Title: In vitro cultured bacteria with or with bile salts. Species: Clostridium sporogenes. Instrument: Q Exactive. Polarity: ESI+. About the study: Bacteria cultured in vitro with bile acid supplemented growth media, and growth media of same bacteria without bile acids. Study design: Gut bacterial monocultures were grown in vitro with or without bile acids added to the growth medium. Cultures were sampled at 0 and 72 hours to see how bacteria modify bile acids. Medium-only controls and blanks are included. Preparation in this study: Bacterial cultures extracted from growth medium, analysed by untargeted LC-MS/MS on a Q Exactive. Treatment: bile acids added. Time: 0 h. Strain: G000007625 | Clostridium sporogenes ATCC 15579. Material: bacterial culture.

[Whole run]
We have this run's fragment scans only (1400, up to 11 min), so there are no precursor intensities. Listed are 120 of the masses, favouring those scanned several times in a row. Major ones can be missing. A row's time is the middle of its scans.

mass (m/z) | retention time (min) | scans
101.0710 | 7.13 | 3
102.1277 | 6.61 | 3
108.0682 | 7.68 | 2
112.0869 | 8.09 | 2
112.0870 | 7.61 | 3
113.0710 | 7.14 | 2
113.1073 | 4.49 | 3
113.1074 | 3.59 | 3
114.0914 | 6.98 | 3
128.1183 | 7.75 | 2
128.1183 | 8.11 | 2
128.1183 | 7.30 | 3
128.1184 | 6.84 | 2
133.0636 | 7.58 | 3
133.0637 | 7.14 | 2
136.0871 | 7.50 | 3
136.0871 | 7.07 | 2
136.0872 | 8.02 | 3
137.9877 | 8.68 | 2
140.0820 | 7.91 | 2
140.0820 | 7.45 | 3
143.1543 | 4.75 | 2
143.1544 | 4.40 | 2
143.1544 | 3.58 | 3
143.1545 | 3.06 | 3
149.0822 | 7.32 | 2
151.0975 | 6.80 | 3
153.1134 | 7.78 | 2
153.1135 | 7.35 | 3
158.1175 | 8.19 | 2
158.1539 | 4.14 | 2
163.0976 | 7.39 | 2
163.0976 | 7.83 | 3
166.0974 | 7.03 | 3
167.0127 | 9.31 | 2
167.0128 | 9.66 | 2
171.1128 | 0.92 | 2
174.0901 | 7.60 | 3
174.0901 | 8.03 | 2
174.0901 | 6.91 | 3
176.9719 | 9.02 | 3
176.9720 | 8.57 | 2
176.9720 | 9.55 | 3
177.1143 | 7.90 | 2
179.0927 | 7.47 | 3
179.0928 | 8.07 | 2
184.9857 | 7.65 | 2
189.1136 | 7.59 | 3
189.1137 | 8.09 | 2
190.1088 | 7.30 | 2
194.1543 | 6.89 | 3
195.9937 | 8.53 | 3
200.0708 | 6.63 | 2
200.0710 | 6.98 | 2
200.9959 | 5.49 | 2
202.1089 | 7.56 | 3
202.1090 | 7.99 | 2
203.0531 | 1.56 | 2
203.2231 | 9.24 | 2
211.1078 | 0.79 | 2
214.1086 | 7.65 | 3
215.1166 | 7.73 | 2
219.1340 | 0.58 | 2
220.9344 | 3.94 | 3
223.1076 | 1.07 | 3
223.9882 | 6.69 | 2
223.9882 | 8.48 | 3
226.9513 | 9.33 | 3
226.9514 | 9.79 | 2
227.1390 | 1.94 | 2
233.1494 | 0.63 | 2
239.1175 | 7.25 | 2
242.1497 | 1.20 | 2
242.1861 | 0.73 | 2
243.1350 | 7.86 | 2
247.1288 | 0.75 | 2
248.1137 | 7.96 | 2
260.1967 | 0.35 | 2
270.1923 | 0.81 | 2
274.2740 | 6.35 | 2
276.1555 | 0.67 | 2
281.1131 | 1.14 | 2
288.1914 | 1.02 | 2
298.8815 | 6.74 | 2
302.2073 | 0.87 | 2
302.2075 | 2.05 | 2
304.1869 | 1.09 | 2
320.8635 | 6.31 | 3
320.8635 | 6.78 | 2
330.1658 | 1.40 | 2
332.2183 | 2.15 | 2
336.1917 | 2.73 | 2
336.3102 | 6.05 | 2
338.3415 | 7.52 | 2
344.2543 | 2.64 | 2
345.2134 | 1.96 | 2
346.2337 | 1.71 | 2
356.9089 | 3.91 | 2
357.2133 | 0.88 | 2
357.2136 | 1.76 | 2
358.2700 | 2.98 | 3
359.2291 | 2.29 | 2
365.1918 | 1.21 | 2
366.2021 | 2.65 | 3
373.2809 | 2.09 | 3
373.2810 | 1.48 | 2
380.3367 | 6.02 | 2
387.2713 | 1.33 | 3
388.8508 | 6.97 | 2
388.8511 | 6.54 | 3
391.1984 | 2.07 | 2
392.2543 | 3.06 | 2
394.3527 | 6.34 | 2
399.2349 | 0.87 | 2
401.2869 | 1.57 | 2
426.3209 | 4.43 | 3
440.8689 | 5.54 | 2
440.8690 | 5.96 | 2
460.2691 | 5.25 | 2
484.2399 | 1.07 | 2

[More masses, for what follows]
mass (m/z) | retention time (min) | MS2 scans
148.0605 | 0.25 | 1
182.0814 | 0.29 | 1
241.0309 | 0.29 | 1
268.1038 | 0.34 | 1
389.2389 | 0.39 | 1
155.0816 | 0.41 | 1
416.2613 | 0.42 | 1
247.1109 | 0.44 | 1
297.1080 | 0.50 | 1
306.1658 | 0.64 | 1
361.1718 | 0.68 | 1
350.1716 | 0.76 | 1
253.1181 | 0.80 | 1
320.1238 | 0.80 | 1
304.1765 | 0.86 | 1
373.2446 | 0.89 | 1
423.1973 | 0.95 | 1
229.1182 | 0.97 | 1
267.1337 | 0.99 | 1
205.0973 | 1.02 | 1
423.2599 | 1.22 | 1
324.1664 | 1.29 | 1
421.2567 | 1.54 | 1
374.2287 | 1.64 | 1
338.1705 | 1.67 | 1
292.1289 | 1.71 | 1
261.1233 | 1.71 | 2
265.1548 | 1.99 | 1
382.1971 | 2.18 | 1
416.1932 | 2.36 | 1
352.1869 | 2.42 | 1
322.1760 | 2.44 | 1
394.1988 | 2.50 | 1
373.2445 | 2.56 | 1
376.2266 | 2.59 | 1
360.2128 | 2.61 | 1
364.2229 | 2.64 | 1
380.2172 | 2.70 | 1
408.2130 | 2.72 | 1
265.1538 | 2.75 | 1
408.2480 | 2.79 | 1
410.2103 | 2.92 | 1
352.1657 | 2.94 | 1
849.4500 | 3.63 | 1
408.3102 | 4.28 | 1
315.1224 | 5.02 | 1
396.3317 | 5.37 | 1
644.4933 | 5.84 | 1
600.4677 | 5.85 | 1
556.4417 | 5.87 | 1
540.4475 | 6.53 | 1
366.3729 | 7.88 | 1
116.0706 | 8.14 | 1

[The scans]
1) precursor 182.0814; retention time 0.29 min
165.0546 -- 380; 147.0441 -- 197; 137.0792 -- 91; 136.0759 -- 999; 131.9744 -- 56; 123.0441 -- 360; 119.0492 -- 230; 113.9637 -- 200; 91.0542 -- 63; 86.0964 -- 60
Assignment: Fragments: 165.0546 C9H9O3+, 136.0759 C8H10NO+. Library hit: Tyrosine; C9H11NO3; [M+H]+; NC(Cc1ccc(O)cc1)C(=O)O. A positional isomer or stereoisomer could give the same spectrum. Belongs to Carboxylic acids and derivatives.

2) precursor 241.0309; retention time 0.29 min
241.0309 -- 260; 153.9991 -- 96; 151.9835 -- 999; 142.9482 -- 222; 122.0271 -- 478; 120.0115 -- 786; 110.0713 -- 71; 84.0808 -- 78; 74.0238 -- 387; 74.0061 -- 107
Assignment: Assigned product ions: 151.9835 C3H6NO2S2+, 122.0271 C3H8NO2S+, 120.0115 C3H6NO2S+. Neutral formula C6H12N2O4S2 ([M+H]+); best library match Cystine, SMILES NC(CSSCC(N)C(=O)O)C(=O)O. Belongs to Organic acids and derivatives / Carboxylic acids and derivatives.

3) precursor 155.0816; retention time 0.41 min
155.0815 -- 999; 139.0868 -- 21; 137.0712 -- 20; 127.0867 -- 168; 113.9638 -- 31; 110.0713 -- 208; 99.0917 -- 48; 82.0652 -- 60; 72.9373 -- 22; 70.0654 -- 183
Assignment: Mass differences fit CO to 127.0867. Assigned product ions: 127.0867 C6H11N2O+, 82.0652 C5H8N+, 70.0654 C4H8N+. Likely Cyclo-prolylglycine, O=C1NCC(=O)N2CCCC12 or a close isomer (C7H10N2O2, [M+H]+). Estimated probability 0.86. Likely class: Carboxylic acids and derivatives.

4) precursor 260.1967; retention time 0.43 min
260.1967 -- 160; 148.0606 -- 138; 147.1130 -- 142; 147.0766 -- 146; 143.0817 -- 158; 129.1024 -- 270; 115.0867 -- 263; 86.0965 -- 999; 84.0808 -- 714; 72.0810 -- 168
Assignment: Fragment formulas: 129.1024 C6H13N2O+, 86.0965 C5H12N+, 84.0808 C5H10N+. C12H25N3O3, [M+H]+: Lysyl-Isoleucine or an isomer (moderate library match). CCC(C)C(NC(=O)C(N)CCCCN)C(=O)O. Belongs to Organic acids and derivatives > Carboxylic acids and derivatives.

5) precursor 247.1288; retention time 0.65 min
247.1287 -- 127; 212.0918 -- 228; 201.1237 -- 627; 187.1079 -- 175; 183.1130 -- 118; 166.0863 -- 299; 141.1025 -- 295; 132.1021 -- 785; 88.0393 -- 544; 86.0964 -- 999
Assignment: Fragments: 201.1237 C9H17N2O3+, 132.1021 C6H14NO2+, 88.0393 C3H6NO2+, 86.0964 C5H12N+. [M+H]+, C10H18N2O5, CC(C)CC(NC(=O)C(N)CC(=O)O)C(=O)O, aspartylleucine [level 2] Stereochemistry is not determined. Compound class: Organic acids and derivatives > Carboxylic acids and derivatives.

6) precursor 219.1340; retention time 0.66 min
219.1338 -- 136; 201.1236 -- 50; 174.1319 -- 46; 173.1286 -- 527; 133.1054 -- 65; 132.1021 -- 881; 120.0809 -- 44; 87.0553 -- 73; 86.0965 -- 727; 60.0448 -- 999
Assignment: The precursor loses H2O (water) to 201.1236, CH2O2 (formic acid (or H2O + CO)) to 173.1286, C3H5NO2 (a serine residue) to 132.1021. Characteristic ions: 86.0965 leucine/isoleucine immonium. Neutral formula C9H18N2O4 ([M+H]+); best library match Serylleucine, SMILES CC(C)CC(NC(=O)C(N)CO)C(=O)O. Regioisomers cannot be ruled out by MS2. Compound class: Organic acids and derivatives / Carboxylic acids and derivatives.

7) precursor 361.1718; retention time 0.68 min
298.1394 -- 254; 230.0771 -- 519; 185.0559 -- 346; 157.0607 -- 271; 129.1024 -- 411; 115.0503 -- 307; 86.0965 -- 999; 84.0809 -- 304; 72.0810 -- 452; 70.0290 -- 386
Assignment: Assigned ions: 230.0771 C8H12N3O5+, 86.0965 C5H12N+, 72.0810 C4H10N+. Tentatively Leu-Asn-Asp, CC(C)CC(N)C(=O)NC(CC(N)=O)C(=O)NC(CC(=O)O)C(=O)O or a related isomer (C14H24N4O7, [M+H]+). Estimated probability 0.51.

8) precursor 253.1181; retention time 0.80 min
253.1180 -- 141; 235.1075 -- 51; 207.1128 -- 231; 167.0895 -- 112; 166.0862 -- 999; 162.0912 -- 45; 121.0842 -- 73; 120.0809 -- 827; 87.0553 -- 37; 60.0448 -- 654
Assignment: Neutral losses: C3H5NO2 (a serine residue) to 166.0862. Marker ions: 120.0809 phenylalanine immonium. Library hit: Ser-phe; C12H16N2O4; [M+H]+; NC(CO)C(=O)NC(Cc1ccccc1)C(=O)O. A positional isomer or stereoisomer could give the same spectrum. Belongs to Organic acids and derivatives > Carboxylic acids and derivatives.

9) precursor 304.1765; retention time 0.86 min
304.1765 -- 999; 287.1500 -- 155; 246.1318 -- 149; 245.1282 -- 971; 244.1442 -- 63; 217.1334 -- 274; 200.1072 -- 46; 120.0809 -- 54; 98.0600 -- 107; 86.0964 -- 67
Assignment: Mass differences fit NH3 to 287.1500. Assigned ions: 287.1500 C15H19N4O2+, 245.1282 C14H17N2O2+, 244.1442 C14H18N3O+, 217.1334 C13H17N2O+, 98.0600 C5H8NO+, 86.0964 C5H12N+. Likely N=C(N)NCCCC1NC(=O)C(Cc2ccccc2)NC1=O or a close isomer (C15H21N5O2, [M+H]+). Estimated probability 0.76. Likely class: Carboxylic acids and derivatives.

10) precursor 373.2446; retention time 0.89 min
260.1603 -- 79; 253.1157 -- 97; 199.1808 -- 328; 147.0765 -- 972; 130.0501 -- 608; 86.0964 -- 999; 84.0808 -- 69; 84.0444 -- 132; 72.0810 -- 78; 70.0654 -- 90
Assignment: Fragments: 147.0765 C5H11N2O3+, 86.0964 C5H12N+. Tentatively Ile-Ile-Gln, CCC(C)C(N)C(=O)NC(C(=O)NC(CCC(N)=O)C(=O)O)C(C)CC or a related isomer (C17H32N4O5, [M+H]+). Estimated probability 0.52.
Candidates for C17H32N4O5 [M+H]+, with the chance of each: Ile-Ile-Gln, CCC(C)C(N)C(=O)NC(C(=O)NC(CCC(N)=O)C(=O)O)C(C)CC 0.12 | Ile-Leu-Gln, CCC(C)C(N)C(=O)NC(CC(C)C)C(=O)NC(CCC(N)=O)C(=O)O 0.04 | Leu-Leu-Gln, CC(C)CC(N)C(=O)NC(CC(C)C)C(=O)NC(CCC(N)=O)C(=O)O 0.03 | not listed 0.81

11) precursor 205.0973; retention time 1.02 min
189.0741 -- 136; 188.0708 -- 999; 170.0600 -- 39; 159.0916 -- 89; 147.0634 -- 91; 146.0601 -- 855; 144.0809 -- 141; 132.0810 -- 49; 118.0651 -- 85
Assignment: Assigned ions: 188.0708 C11H10NO2+, 159.0916 C10H11N2+, 146.0601 C9H8NO+, 144.0809 C10H10N+. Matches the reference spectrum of Tryptophan. Formula C11H12N2O2, ion [M+H]+, structure NC(Cc1c[nH]c2ccccc12)C(=O)O. The spectrum does not separate it from O=C(O)CNCc1c[nH]c2ccccc12. Class: Organoheterocyclic compounds / Indoles and derivatives.

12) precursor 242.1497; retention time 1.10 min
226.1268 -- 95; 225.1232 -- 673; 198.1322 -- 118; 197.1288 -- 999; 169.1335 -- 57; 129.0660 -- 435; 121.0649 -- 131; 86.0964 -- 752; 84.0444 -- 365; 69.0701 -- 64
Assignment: Mass differences fit NH3 to 225.1232, CH3NO to 197.1288. Assigned product ions: 225.1232 C11H17N2O3+, 197.1288 C10H17N2O2+, 86.0964 C5H12N+. Tentatively CC(C)CC1NC(=O)C(CCC(N)=O)NC1=O or a related isomer (C11H19N3O3, [M+H]+). Estimated probability 0.63. Likely class: Carboxylic acids and derivatives.

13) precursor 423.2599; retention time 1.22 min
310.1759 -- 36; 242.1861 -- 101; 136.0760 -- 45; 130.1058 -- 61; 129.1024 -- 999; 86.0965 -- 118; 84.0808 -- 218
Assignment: Fragment formulas: 129.1024 C6H13N2O+, 84.0808 C5H10N+. Tentatively Lys-Leu-Tyr, CC(C)CC(NC(=O)C(N)CCCCN)C(=O)NC(Cc1ccc(O)cc1)C(=O)O or a related isomer (C21H34N4O5, [M+H]+). Estimated probability 0.53. Likely class: Polypeptides.
Candidates for C21H34N4O5 [M+H]+, with the chance of each: Lys-Leu-Tyr, CC(C)CC(NC(=O)C(N)CCCCN)C(=O)NC(Cc1ccc(O)cc1)C(=O)O 0.24 | Lys-Ile-Tyr, CCC(C)C(NC(=O)C(N)CCCCN)C(=O)NC(Cc1ccc(O)cc1)C(=O)O 0.13 | Leu-Lys-Tyr, CC(C)CC(N)C(=O)NC(CCCCN)C(=O)NC(Cc1ccc(O)cc1)C(=O)O 0.11 | not listed 0.52

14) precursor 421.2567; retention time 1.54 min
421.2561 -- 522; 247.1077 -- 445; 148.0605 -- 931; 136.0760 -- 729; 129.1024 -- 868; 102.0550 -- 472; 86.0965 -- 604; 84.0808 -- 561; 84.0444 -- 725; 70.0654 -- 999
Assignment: Peaks explained: 148.0605 C5H10NO4+, 136.0760 C8H10NO+, 129.1024 C6H13N2O+, 70.0654 C4H8N+. Tentatively Arg-Val-Phe, CC(C)C(NC(=O)C(N)CCCN=C(N)N)C(=O)NC(Cc1ccccc1)C(=O)O or a related isomer (C20H32N6O4, [M+H]+). Estimated probability 0.51.
Candidates for C20H32N6O4 [M+H]+, with the chance of each: Arg-Val-Phe, CC(C)C(NC(=O)C(N)CCCN=C(N)N)C(=O)NC(Cc1ccccc1)C(=O)O 0.42 | not listed 0.58

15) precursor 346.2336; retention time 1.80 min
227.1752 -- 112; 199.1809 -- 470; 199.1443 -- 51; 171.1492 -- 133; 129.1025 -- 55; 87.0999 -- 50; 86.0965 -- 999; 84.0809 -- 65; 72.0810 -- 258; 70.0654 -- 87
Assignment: Fragment formulas: 199.1809 C11H23N2O+, 171.1492 C9H19N2O+, 86.0965 C5H12N+, 72.0810 C4H10N+. Tentatively Leu-Leu-Thr, CC(C)CC(N)C(=O)NC(CC(C)C)C(=O)NC(C(=O)O)C(C)O or a related isomer (C16H31N3O5, [M+H]+). Estimated probability 0.51. Likely class: Polypeptides.

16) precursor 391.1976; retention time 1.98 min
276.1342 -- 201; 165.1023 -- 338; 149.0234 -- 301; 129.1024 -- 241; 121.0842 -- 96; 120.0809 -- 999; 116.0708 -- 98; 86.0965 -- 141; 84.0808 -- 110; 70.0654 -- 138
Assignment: Assigned product ions: 165.1023 C9H13N2O+, 149.0234 C8H5O3+, 120.0809 C8H10N+. Tentatively Phe-Gln-Pro, NC(=O)CCC(NC(=O)C(N)Cc1ccccc1)C(=O)N1CCCC1C(=O)O or a related isomer (C19H26N4O5, [M+H]+). Estimated probability 0.68. Likely class: Carboxylic acids and derivatives.

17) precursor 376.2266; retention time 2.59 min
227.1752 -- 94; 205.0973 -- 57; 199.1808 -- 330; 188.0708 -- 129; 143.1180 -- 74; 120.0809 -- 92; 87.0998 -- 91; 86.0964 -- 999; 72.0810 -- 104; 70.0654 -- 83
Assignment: Peaks explained: 199.1808 C11H23N2O+, 86.0964 C5H12N+. Tentatively Leu-Ile-Met, CCC(C)C(NC(=O)C(N)CC(C)C)C(=O)NC(CCSC)C(=O)O or a related isomer (C17H33N3O4S, [M+H]+). Estimated probability 0.52.

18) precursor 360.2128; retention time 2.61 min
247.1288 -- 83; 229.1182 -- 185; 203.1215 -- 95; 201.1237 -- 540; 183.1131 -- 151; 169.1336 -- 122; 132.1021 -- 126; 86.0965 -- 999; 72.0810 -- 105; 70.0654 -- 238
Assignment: Fragments: 201.1237 C9H17N2O3+, 86.0965 C5H12N+, 70.0654 C4H8N+. Tentatively Leu-Asp-Ile, CCC(C)C(NC(=O)C(CC(=O)O)NC(=O)C(N)CC(C)C)C(=O)O or a related isomer (C16H29N3O6, [M+H]+). Estimated probability 0.51.

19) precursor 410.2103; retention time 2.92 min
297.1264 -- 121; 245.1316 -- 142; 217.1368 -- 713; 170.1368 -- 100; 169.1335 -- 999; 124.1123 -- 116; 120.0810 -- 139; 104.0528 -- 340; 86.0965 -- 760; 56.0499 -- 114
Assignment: Peaks explained: 217.1368 C10H21N2OS+, 169.1335 C9H17N2O+, 86.0965 C5H12N+. Tentatively Ile-Met-Phe, CCC(C)C(N)C(=O)NC(CCSC)C(=O)NC(Cc1ccccc1)C(=O)O or a related isomer (C20H31N3O4S, [M+H]+). Estimated probability 0.52. Likely class: Polypeptides.
Candidates for C20H31N3O4S [M+H]+, with the chance of each: Ile-Met-Phe, CCC(C)C(N)C(=O)NC(CCSC)C(=O)NC(Cc1ccccc1)C(=O)O 0.13 | Leu-Met-Phe, CSCCC(NC(=O)C(N)CC(C)C)C(=O)NC(Cc1ccccc1)C(=O)O 0.07 | not listed 0.80

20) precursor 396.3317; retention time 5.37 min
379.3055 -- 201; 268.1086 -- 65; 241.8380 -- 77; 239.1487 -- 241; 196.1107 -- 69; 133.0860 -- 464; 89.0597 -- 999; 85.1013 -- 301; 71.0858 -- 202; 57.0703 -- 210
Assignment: Mass differences fit NH3 to 379.3055. Fragment formulas: 239.1487 C10H23O6+, 133.0860 C6H13O3+, 89.0597 C4H9O2+, 85.1013 C6H13+. Tentatively 2-[2-[2-[2-(2-decoxyethoxy)ethoxy]ethoxy]ethoxy]ethanol, CCCCCCCCCCOCCOCCOCCOCCOCCO or a related isomer (C20H42O6, [M+NH4]+). Estimated probability 0.50. Likely class: Organooxygen compounds.

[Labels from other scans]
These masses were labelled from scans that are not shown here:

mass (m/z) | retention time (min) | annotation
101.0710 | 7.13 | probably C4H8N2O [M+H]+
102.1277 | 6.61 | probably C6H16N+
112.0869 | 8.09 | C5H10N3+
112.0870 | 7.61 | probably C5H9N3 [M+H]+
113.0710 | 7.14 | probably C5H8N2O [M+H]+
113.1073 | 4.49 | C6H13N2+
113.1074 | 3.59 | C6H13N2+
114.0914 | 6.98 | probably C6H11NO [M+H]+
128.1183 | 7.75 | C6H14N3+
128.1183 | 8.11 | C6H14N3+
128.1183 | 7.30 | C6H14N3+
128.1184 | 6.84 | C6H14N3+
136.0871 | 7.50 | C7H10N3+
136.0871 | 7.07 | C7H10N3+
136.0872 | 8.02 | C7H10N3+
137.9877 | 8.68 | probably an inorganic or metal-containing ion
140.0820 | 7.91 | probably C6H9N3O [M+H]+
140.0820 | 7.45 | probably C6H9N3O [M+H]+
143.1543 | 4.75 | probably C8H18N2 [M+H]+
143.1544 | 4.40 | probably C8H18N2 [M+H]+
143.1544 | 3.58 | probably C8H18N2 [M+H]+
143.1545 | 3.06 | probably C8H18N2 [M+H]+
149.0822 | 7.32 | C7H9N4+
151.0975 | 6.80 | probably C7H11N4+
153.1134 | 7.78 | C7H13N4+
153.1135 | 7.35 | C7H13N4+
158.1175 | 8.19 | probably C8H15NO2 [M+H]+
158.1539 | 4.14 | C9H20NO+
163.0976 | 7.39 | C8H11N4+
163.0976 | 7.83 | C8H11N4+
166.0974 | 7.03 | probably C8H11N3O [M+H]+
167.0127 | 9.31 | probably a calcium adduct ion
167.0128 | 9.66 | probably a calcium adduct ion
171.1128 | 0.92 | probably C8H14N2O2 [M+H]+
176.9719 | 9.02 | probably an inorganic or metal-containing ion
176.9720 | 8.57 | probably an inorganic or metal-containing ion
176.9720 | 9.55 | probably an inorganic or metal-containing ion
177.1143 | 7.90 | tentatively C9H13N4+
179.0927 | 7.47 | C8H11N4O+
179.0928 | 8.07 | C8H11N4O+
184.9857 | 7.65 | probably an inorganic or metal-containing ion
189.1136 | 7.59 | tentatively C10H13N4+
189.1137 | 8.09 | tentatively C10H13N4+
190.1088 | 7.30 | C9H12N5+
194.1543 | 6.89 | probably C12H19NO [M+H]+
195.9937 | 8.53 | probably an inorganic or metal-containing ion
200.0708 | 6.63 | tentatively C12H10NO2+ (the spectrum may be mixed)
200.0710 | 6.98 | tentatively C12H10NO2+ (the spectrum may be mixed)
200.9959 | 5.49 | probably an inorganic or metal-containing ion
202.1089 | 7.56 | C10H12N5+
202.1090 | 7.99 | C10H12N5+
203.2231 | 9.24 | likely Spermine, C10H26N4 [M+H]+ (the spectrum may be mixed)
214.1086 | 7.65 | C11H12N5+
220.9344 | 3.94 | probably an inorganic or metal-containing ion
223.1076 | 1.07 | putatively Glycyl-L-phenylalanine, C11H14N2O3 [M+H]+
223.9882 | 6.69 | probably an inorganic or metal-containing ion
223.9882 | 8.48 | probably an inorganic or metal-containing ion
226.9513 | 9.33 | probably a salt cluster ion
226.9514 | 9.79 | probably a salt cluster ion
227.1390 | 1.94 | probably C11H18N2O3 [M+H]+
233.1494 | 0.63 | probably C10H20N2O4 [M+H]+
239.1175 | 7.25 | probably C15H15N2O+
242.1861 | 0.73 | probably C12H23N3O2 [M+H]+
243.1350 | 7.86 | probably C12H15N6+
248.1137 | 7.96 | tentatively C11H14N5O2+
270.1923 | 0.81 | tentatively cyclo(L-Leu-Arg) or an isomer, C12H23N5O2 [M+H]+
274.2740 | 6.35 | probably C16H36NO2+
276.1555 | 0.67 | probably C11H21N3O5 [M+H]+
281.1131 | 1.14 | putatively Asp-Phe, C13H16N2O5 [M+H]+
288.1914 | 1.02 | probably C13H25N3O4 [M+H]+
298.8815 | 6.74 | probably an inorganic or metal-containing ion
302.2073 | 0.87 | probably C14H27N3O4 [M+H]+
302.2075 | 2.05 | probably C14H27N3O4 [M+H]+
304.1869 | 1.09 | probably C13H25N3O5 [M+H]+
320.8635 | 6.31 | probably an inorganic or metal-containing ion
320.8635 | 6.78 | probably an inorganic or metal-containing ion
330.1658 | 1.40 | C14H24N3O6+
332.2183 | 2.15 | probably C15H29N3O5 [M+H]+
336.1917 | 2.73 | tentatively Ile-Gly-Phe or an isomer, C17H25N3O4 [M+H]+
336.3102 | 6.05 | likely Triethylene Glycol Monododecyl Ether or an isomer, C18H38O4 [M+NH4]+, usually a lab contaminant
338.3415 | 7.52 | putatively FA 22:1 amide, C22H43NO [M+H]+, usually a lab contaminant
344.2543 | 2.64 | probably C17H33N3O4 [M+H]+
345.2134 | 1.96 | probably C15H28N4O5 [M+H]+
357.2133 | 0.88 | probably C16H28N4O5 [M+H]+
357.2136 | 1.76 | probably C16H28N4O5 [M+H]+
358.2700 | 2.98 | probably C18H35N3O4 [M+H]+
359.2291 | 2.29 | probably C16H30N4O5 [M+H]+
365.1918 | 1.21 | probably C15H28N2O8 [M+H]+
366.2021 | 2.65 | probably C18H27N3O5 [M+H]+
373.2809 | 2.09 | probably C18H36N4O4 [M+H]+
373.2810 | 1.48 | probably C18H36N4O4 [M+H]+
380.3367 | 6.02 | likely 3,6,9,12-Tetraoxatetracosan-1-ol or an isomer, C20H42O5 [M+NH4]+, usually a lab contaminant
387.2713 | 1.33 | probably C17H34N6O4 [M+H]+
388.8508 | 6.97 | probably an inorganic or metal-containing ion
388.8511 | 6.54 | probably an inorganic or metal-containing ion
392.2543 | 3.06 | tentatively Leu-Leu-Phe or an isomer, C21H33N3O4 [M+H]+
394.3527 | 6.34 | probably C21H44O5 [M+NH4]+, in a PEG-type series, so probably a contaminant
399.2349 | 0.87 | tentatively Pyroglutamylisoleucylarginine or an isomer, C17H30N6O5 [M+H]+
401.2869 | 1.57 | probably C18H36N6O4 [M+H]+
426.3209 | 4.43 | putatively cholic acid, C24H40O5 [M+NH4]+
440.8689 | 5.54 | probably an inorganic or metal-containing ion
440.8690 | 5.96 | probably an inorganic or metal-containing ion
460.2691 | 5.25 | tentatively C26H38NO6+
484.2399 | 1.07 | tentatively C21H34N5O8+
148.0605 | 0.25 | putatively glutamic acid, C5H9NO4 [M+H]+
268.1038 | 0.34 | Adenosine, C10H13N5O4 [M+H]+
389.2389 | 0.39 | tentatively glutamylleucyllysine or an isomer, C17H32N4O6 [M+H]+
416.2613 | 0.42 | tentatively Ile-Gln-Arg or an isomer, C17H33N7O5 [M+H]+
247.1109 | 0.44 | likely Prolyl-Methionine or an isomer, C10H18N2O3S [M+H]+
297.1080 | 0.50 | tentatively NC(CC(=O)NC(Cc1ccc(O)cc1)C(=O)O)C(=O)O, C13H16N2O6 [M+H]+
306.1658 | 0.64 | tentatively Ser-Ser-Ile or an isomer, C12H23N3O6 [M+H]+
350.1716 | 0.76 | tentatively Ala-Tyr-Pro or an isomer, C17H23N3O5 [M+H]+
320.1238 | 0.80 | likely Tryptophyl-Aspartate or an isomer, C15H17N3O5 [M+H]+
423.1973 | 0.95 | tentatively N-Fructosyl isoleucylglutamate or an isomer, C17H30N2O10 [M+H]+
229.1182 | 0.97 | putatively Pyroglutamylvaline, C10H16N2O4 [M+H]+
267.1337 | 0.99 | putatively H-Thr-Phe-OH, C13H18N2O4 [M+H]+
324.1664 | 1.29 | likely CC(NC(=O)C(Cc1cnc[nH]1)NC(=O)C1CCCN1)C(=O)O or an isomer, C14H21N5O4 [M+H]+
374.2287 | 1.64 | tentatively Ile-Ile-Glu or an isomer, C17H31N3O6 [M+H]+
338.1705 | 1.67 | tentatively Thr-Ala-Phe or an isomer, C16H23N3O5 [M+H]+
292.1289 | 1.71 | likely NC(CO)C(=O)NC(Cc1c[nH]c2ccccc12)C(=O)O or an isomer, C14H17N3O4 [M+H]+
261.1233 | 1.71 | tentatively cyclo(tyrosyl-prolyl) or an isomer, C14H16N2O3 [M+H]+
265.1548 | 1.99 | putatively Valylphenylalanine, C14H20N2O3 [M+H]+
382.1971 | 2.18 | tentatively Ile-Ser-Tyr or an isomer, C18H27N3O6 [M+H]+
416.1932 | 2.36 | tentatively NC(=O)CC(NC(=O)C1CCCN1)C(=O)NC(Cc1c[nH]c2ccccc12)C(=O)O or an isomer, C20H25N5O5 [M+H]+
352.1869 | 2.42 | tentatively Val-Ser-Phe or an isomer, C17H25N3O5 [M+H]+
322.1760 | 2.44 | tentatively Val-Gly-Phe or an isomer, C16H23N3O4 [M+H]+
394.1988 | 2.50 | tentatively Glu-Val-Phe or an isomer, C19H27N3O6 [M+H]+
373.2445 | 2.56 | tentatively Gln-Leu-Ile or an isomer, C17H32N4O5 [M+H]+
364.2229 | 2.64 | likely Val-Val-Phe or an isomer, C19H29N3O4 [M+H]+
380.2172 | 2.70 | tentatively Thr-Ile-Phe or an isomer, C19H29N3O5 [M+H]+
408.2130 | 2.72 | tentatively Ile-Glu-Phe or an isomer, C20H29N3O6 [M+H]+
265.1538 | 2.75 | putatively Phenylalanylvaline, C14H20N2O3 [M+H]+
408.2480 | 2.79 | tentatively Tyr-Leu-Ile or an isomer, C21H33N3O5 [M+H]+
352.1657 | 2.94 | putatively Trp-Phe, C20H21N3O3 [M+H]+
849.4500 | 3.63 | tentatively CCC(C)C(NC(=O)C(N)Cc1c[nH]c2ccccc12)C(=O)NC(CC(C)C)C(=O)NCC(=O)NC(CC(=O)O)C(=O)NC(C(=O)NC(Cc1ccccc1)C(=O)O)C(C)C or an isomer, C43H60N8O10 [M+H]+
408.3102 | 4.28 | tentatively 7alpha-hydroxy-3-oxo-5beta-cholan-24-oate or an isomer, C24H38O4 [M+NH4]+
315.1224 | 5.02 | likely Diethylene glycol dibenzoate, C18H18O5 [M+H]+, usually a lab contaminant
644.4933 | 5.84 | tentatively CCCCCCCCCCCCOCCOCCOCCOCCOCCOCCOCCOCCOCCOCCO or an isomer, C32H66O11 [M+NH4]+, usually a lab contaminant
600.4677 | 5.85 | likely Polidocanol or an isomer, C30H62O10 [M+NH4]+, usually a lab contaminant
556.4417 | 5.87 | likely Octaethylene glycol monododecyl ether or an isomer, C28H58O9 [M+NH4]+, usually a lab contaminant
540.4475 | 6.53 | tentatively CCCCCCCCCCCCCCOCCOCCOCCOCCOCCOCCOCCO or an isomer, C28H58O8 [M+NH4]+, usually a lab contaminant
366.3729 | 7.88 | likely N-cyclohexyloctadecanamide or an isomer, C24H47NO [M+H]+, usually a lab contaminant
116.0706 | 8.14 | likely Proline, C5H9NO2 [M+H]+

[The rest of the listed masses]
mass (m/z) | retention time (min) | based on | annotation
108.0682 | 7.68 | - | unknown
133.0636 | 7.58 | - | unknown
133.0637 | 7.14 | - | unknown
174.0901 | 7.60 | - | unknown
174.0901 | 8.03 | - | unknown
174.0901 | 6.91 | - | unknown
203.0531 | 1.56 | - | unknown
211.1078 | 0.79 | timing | probably [M+H-2H2O]+ of the molecule that gives 247.1288 (putatively aspartylleucine or an isomer)
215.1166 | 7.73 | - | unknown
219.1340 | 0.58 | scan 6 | putatively Serylleucine or an isomer, C9H18N2O4 [M+H]+
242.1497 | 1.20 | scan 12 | tentatively CC(C)CC1NC(=O)C(CCC(N)=O)NC1=O or an isomer, C11H19N3O3 [M+H]+
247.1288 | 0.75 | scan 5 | putatively aspartylleucine or an isomer, C10H18N2O5 [M+H]+
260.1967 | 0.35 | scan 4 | tentatively Lysyl-Isoleucine or an isomer, C12H25N3O3 [M+H]+
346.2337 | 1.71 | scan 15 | tentatively Leu-Leu-Thr or an isomer, C16H31N3O5 [M+H]+
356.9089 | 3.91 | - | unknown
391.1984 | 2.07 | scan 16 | tentatively Phe-Gln-Pro or an isomer, C19H26N4O5 [M+H]+
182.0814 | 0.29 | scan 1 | putatively Tyrosine, C9H11NO3 [M+H]+
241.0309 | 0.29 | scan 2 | putatively Cystine, C6H12N2O4S2 [M+H]+
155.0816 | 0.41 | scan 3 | likely Cyclo-prolylglycine or an isomer, C7H10N2O2 [M+H]+
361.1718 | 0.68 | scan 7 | tentatively Leu-Asn-Asp or an isomer, C14H24N4O7 [M+H]+
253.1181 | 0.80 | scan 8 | putatively Ser-phe, C12H16N2O4 [M+H]+
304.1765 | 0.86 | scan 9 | likely N=C(N)NCCCC1NC(=O)C(Cc2ccccc2)NC1=O or an isomer, C15H21N5O2 [M+H]+
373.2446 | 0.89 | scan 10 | tentatively Ile-Ile-Gln or an isomer, C17H32N4O5 [M+H]+
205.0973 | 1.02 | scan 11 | putatively Tryptophan or an isomer, C11H12N2O2 [M+H]+
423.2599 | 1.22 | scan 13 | tentatively Lys-Leu-Tyr or an isomer, C21H34N4O5 [M+H]+
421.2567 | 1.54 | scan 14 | tentatively Arg-Val-Phe or an isomer, C20H32N6O4 [M+H]+
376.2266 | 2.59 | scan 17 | tentatively Leu-Ile-Met or an isomer, C17H33N3O4S [M+H]+
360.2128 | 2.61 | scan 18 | tentatively Leu-Asp-Ile or an isomer, C16H29N3O6 [M+H]+
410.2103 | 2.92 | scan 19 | tentatively Ile-Met-Phe or an isomer, C20H31N3O4S [M+H]+
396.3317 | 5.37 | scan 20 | tentatively 2-[2-[2-[2-(2-decoxyethoxy)ethoxy]ethoxy]ethoxy]ethanol or an isomer, C20H42O6 [M+NH4]+, usually a lab contaminant

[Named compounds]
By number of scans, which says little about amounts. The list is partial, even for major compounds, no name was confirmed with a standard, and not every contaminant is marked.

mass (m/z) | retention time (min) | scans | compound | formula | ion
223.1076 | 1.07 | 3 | putatively Glycyl-L-phenylalanine | C11H14N2O3 | [M+H]+
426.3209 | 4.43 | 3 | putatively cholic acid | C24H40O5 | [M+NH4]+
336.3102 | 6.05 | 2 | likely Triethylene Glycol Monododecyl Ether or an isomer, usually a lab contaminant | C18H38O4 | [M+NH4]+
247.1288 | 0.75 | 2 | putatively aspartylleucine or an isomer | C10H18N2O5 | [M+H]+
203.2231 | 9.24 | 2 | likely Spermine (the spectrum may be mixed) | C10H26N4 | [M+H]+
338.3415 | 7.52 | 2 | putatively FA 22:1 amide, usually a lab contaminant | C22H43NO | [M+H]+
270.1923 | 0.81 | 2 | tentatively cyclo(L-Leu-Arg) or an isomer | C12H23N5O2 | [M+H]+
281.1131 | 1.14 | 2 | putatively Asp-Phe | C13H16N2O5 | [M+H]+
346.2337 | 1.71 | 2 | tentatively Leu-Leu-Thr or an isomer | C16H31N3O5 | [M+H]+
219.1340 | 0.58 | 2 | putatively Serylleucine or an isomer | C9H18N2O4 | [M+H]+
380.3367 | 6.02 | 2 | likely 3,6,9,12-Tetraoxatetracosan-1-ol or an isomer, usually a lab contaminant | C20H42O5 | [M+NH4]+
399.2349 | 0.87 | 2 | tentatively Pyroglutamylisoleucylarginine or an isomer | C17H30N6O5 | [M+H]+
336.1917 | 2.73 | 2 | tentatively Ile-Gly-Phe or an isomer | C17H25N3O4 | [M+H]+
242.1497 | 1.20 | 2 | tentatively CC(C)CC1NC(=O)C(CCC(N)=O)NC1=O or an isomer | C11H19N3O3 | [M+H]+
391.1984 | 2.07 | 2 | tentatively Phe-Gln-Pro or an isomer | C19H26N4O5 | [M+H]+
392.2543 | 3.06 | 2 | tentatively Leu-Leu-Phe or an isomer | C21H33N3O4 | [M+H]+
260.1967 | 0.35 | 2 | tentatively Lysyl-Isoleucine or an isomer | C12H25N3O3 | [M+H]+
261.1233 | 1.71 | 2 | tentatively cyclo(tyrosyl-prolyl) or an isomer | C14H16N2O3 | [M+H]+
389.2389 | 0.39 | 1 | tentatively glutamylleucyllysine or an isomer | C17H32N4O6 | [M+H]+
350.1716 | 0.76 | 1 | tentatively Ala-Tyr-Pro or an isomer | C17H23N3O5 | [M+H]+
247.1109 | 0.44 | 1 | likely Prolyl-Methionine or an isomer | C10H18N2O3S | [M+H]+
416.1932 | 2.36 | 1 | tentatively NC(=O)CC(NC(=O)C1CCCN1)C(=O)NC(Cc1c[nH]c2ccccc12)C(=O)O or an isomer | C20H25N5O5 | [M+H]+
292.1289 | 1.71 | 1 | likely NC(CO)C(=O)NC(Cc1c[nH]c2ccccc12)C(=O)O or an isomer | C14H17N3O4 | [M+H]+
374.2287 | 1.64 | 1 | tentatively Ile-Ile-Glu or an isomer | C17H31N3O6 | [M+H]+
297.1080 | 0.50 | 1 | tentatively NC(CC(=O)NC(Cc1ccc(O)cc1)C(=O)O)C(=O)O | C13H16N2O6 | [M+H]+
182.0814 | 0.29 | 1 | putatively Tyrosine | C9H11NO3 | [M+H]+
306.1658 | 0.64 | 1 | tentatively Ser-Ser-Ile or an isomer | C12H23N3O6 | [M+H]+
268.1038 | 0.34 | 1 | Adenosine | C10H13N5O4 | [M+H]+
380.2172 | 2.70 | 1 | tentatively Thr-Ile-Phe or an isomer | C19H29N3O5 | [M+H]+
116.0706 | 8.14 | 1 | likely Proline | C5H9NO2 | [M+H]+
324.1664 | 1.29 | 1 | likely CC(NC(=O)C(Cc1cnc[nH]1)NC(=O)C1CCCN1)C(=O)O or an isomer | C14H21N5O4 | [M+H]+
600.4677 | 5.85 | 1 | likely Polidocanol or an isomer, usually a lab contaminant | C30H62O10 | [M+NH4]+
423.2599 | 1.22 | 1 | tentatively Lys-Leu-Tyr or an isomer | C21H34N4O5 | [M+H]+
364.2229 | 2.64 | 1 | likely Val-Val-Phe or an isomer | C19H29N3O4 | [M+H]+
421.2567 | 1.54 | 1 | tentatively Arg-Val-Phe or an isomer | C20H32N6O4 | [M+H]+
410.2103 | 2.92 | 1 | tentatively Ile-Met-Phe or an isomer | C20H31N3O4S | [M+H]+
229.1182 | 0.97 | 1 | putatively Pyroglutamylvaline | C10H16N2O4 | [M+H]+
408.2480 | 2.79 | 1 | tentatively Tyr-Leu-Ile or an isomer | C21H33N3O5 | [M+H]+
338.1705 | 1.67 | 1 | tentatively Thr-Ala-Phe or an isomer | C16H23N3O5 | [M+H]+
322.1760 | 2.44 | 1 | tentatively Val-Gly-Phe or an isomer | C16H23N3O4 | [M+H]+
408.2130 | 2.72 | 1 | tentatively Ile-Glu-Phe or an isomer | C20H29N3O6 | [M+H]+
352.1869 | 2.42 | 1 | tentatively Val-Ser-Phe or an isomer | C17H25N3O5 | [M+H]+
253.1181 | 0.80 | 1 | putatively Ser-phe | C12H16N2O4 | [M+H]+
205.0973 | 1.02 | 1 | putatively Tryptophan or an isomer | C11H12N2O2 | [M+H]+
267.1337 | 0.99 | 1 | putatively H-Thr-Phe-OH | C13H18N2O4 | [M+H]+
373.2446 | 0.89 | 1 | tentatively Ile-Ile-Gln or an isomer | C17H32N4O5 | [M+H]+
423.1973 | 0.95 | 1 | tentatively N-Fructosyl isoleucylglutamate or an isomer | C17H30N2O10 | [M+H]+
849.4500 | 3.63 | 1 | tentatively CCC(C)C(NC(=O)C(N)Cc1c[nH]c2ccccc12)C(=O)NC(CC(C)C)C(=O)NCC(=O)NC(CC(=O)O)C(=O)NC(C(=O)NC(Cc1ccccc1)C(=O)O)C(C)C or an isomer | C43H60N8O10 | [M+H]+
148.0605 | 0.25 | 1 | putatively glutamic acid | C5H9NO4 | [M+H]+
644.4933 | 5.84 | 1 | tentatively CCCCCCCCCCCCOCCOCCOCCOCCOCCOCCOCCOCCOCCOCCO or an isomer, usually a lab contaminant | C32H66O11 | [M+NH4]+
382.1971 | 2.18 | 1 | tentatively Ile-Ser-Tyr or an isomer | C18H27N3O6 | [M+H]+
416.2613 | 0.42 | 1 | tentatively Ile-Gln-Arg or an isomer | C17H33N7O5 | [M+H]+
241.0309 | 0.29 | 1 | putatively Cystine | C6H12N2O4S2 | [M+H]+
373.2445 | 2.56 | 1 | tentatively Gln-Leu-Ile or an isomer | C17H32N4O5 | [M+H]+
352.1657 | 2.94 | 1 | putatively Trp-Phe | C20H21N3O3 | [M+H]+
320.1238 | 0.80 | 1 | likely Tryptophyl-Aspartate or an isomer | C15H17N3O5 | [M+H]+
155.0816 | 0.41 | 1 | likely Cyclo-prolylglycine or an isomer | C7H10N2O2 | [M+H]+
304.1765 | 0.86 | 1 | likely N=C(N)NCCCC1NC(=O)C(Cc2ccccc2)NC1=O or an isomer | C15H21N5O2 | [M+H]+
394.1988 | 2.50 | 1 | tentatively Glu-Val-Phe or an isomer | C19H27N3O6 | [M+H]+
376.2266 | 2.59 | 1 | tentatively Leu-Ile-Met or an isomer | C17H33N3O4S | [M+H]+
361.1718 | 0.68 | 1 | tentatively Leu-Asn-Asp or an isomer | C14H24N4O7 | [M+H]+
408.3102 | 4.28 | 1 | tentatively 7alpha-hydroxy-3-oxo-5beta-cholan-24-oate or an isomer | C24H38O4 | [M+NH4]+
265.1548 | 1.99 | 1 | putatively Valylphenylalanine | C14H20N2O3 | [M+H]+
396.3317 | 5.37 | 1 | tentatively 2-[2-[2-[2-(2-decoxyethoxy)ethoxy]ethoxy]ethoxy]ethanol or an isomer, usually a lab contaminant | C20H42O6 | [M+NH4]+
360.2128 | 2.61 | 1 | tentatively Leu-Asp-Ile or an isomer | C16H29N3O6 | [M+H]+
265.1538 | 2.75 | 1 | putatively Phenylalanylvaline | C14H20N2O3 | [M+H]+
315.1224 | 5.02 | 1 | likely Diethylene glycol dibenzoate, usually a lab contaminant | C18H18O5 | [M+H]+
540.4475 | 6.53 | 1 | tentatively CCCCCCCCCCCCCCOCCOCCOCCOCCOCCOCCOCCO or an isomer, usually a lab contaminant | C28H58O8 | [M+NH4]+
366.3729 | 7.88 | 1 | likely N-cyclohexyloctadecanamide or an isomer, usually a lab contaminant | C24H47NO | [M+H]+
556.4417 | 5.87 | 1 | likely Octaethylene glycol monododecyl ether or an isomer, usually a lab contaminant | C28H58O9 | [M+NH4]+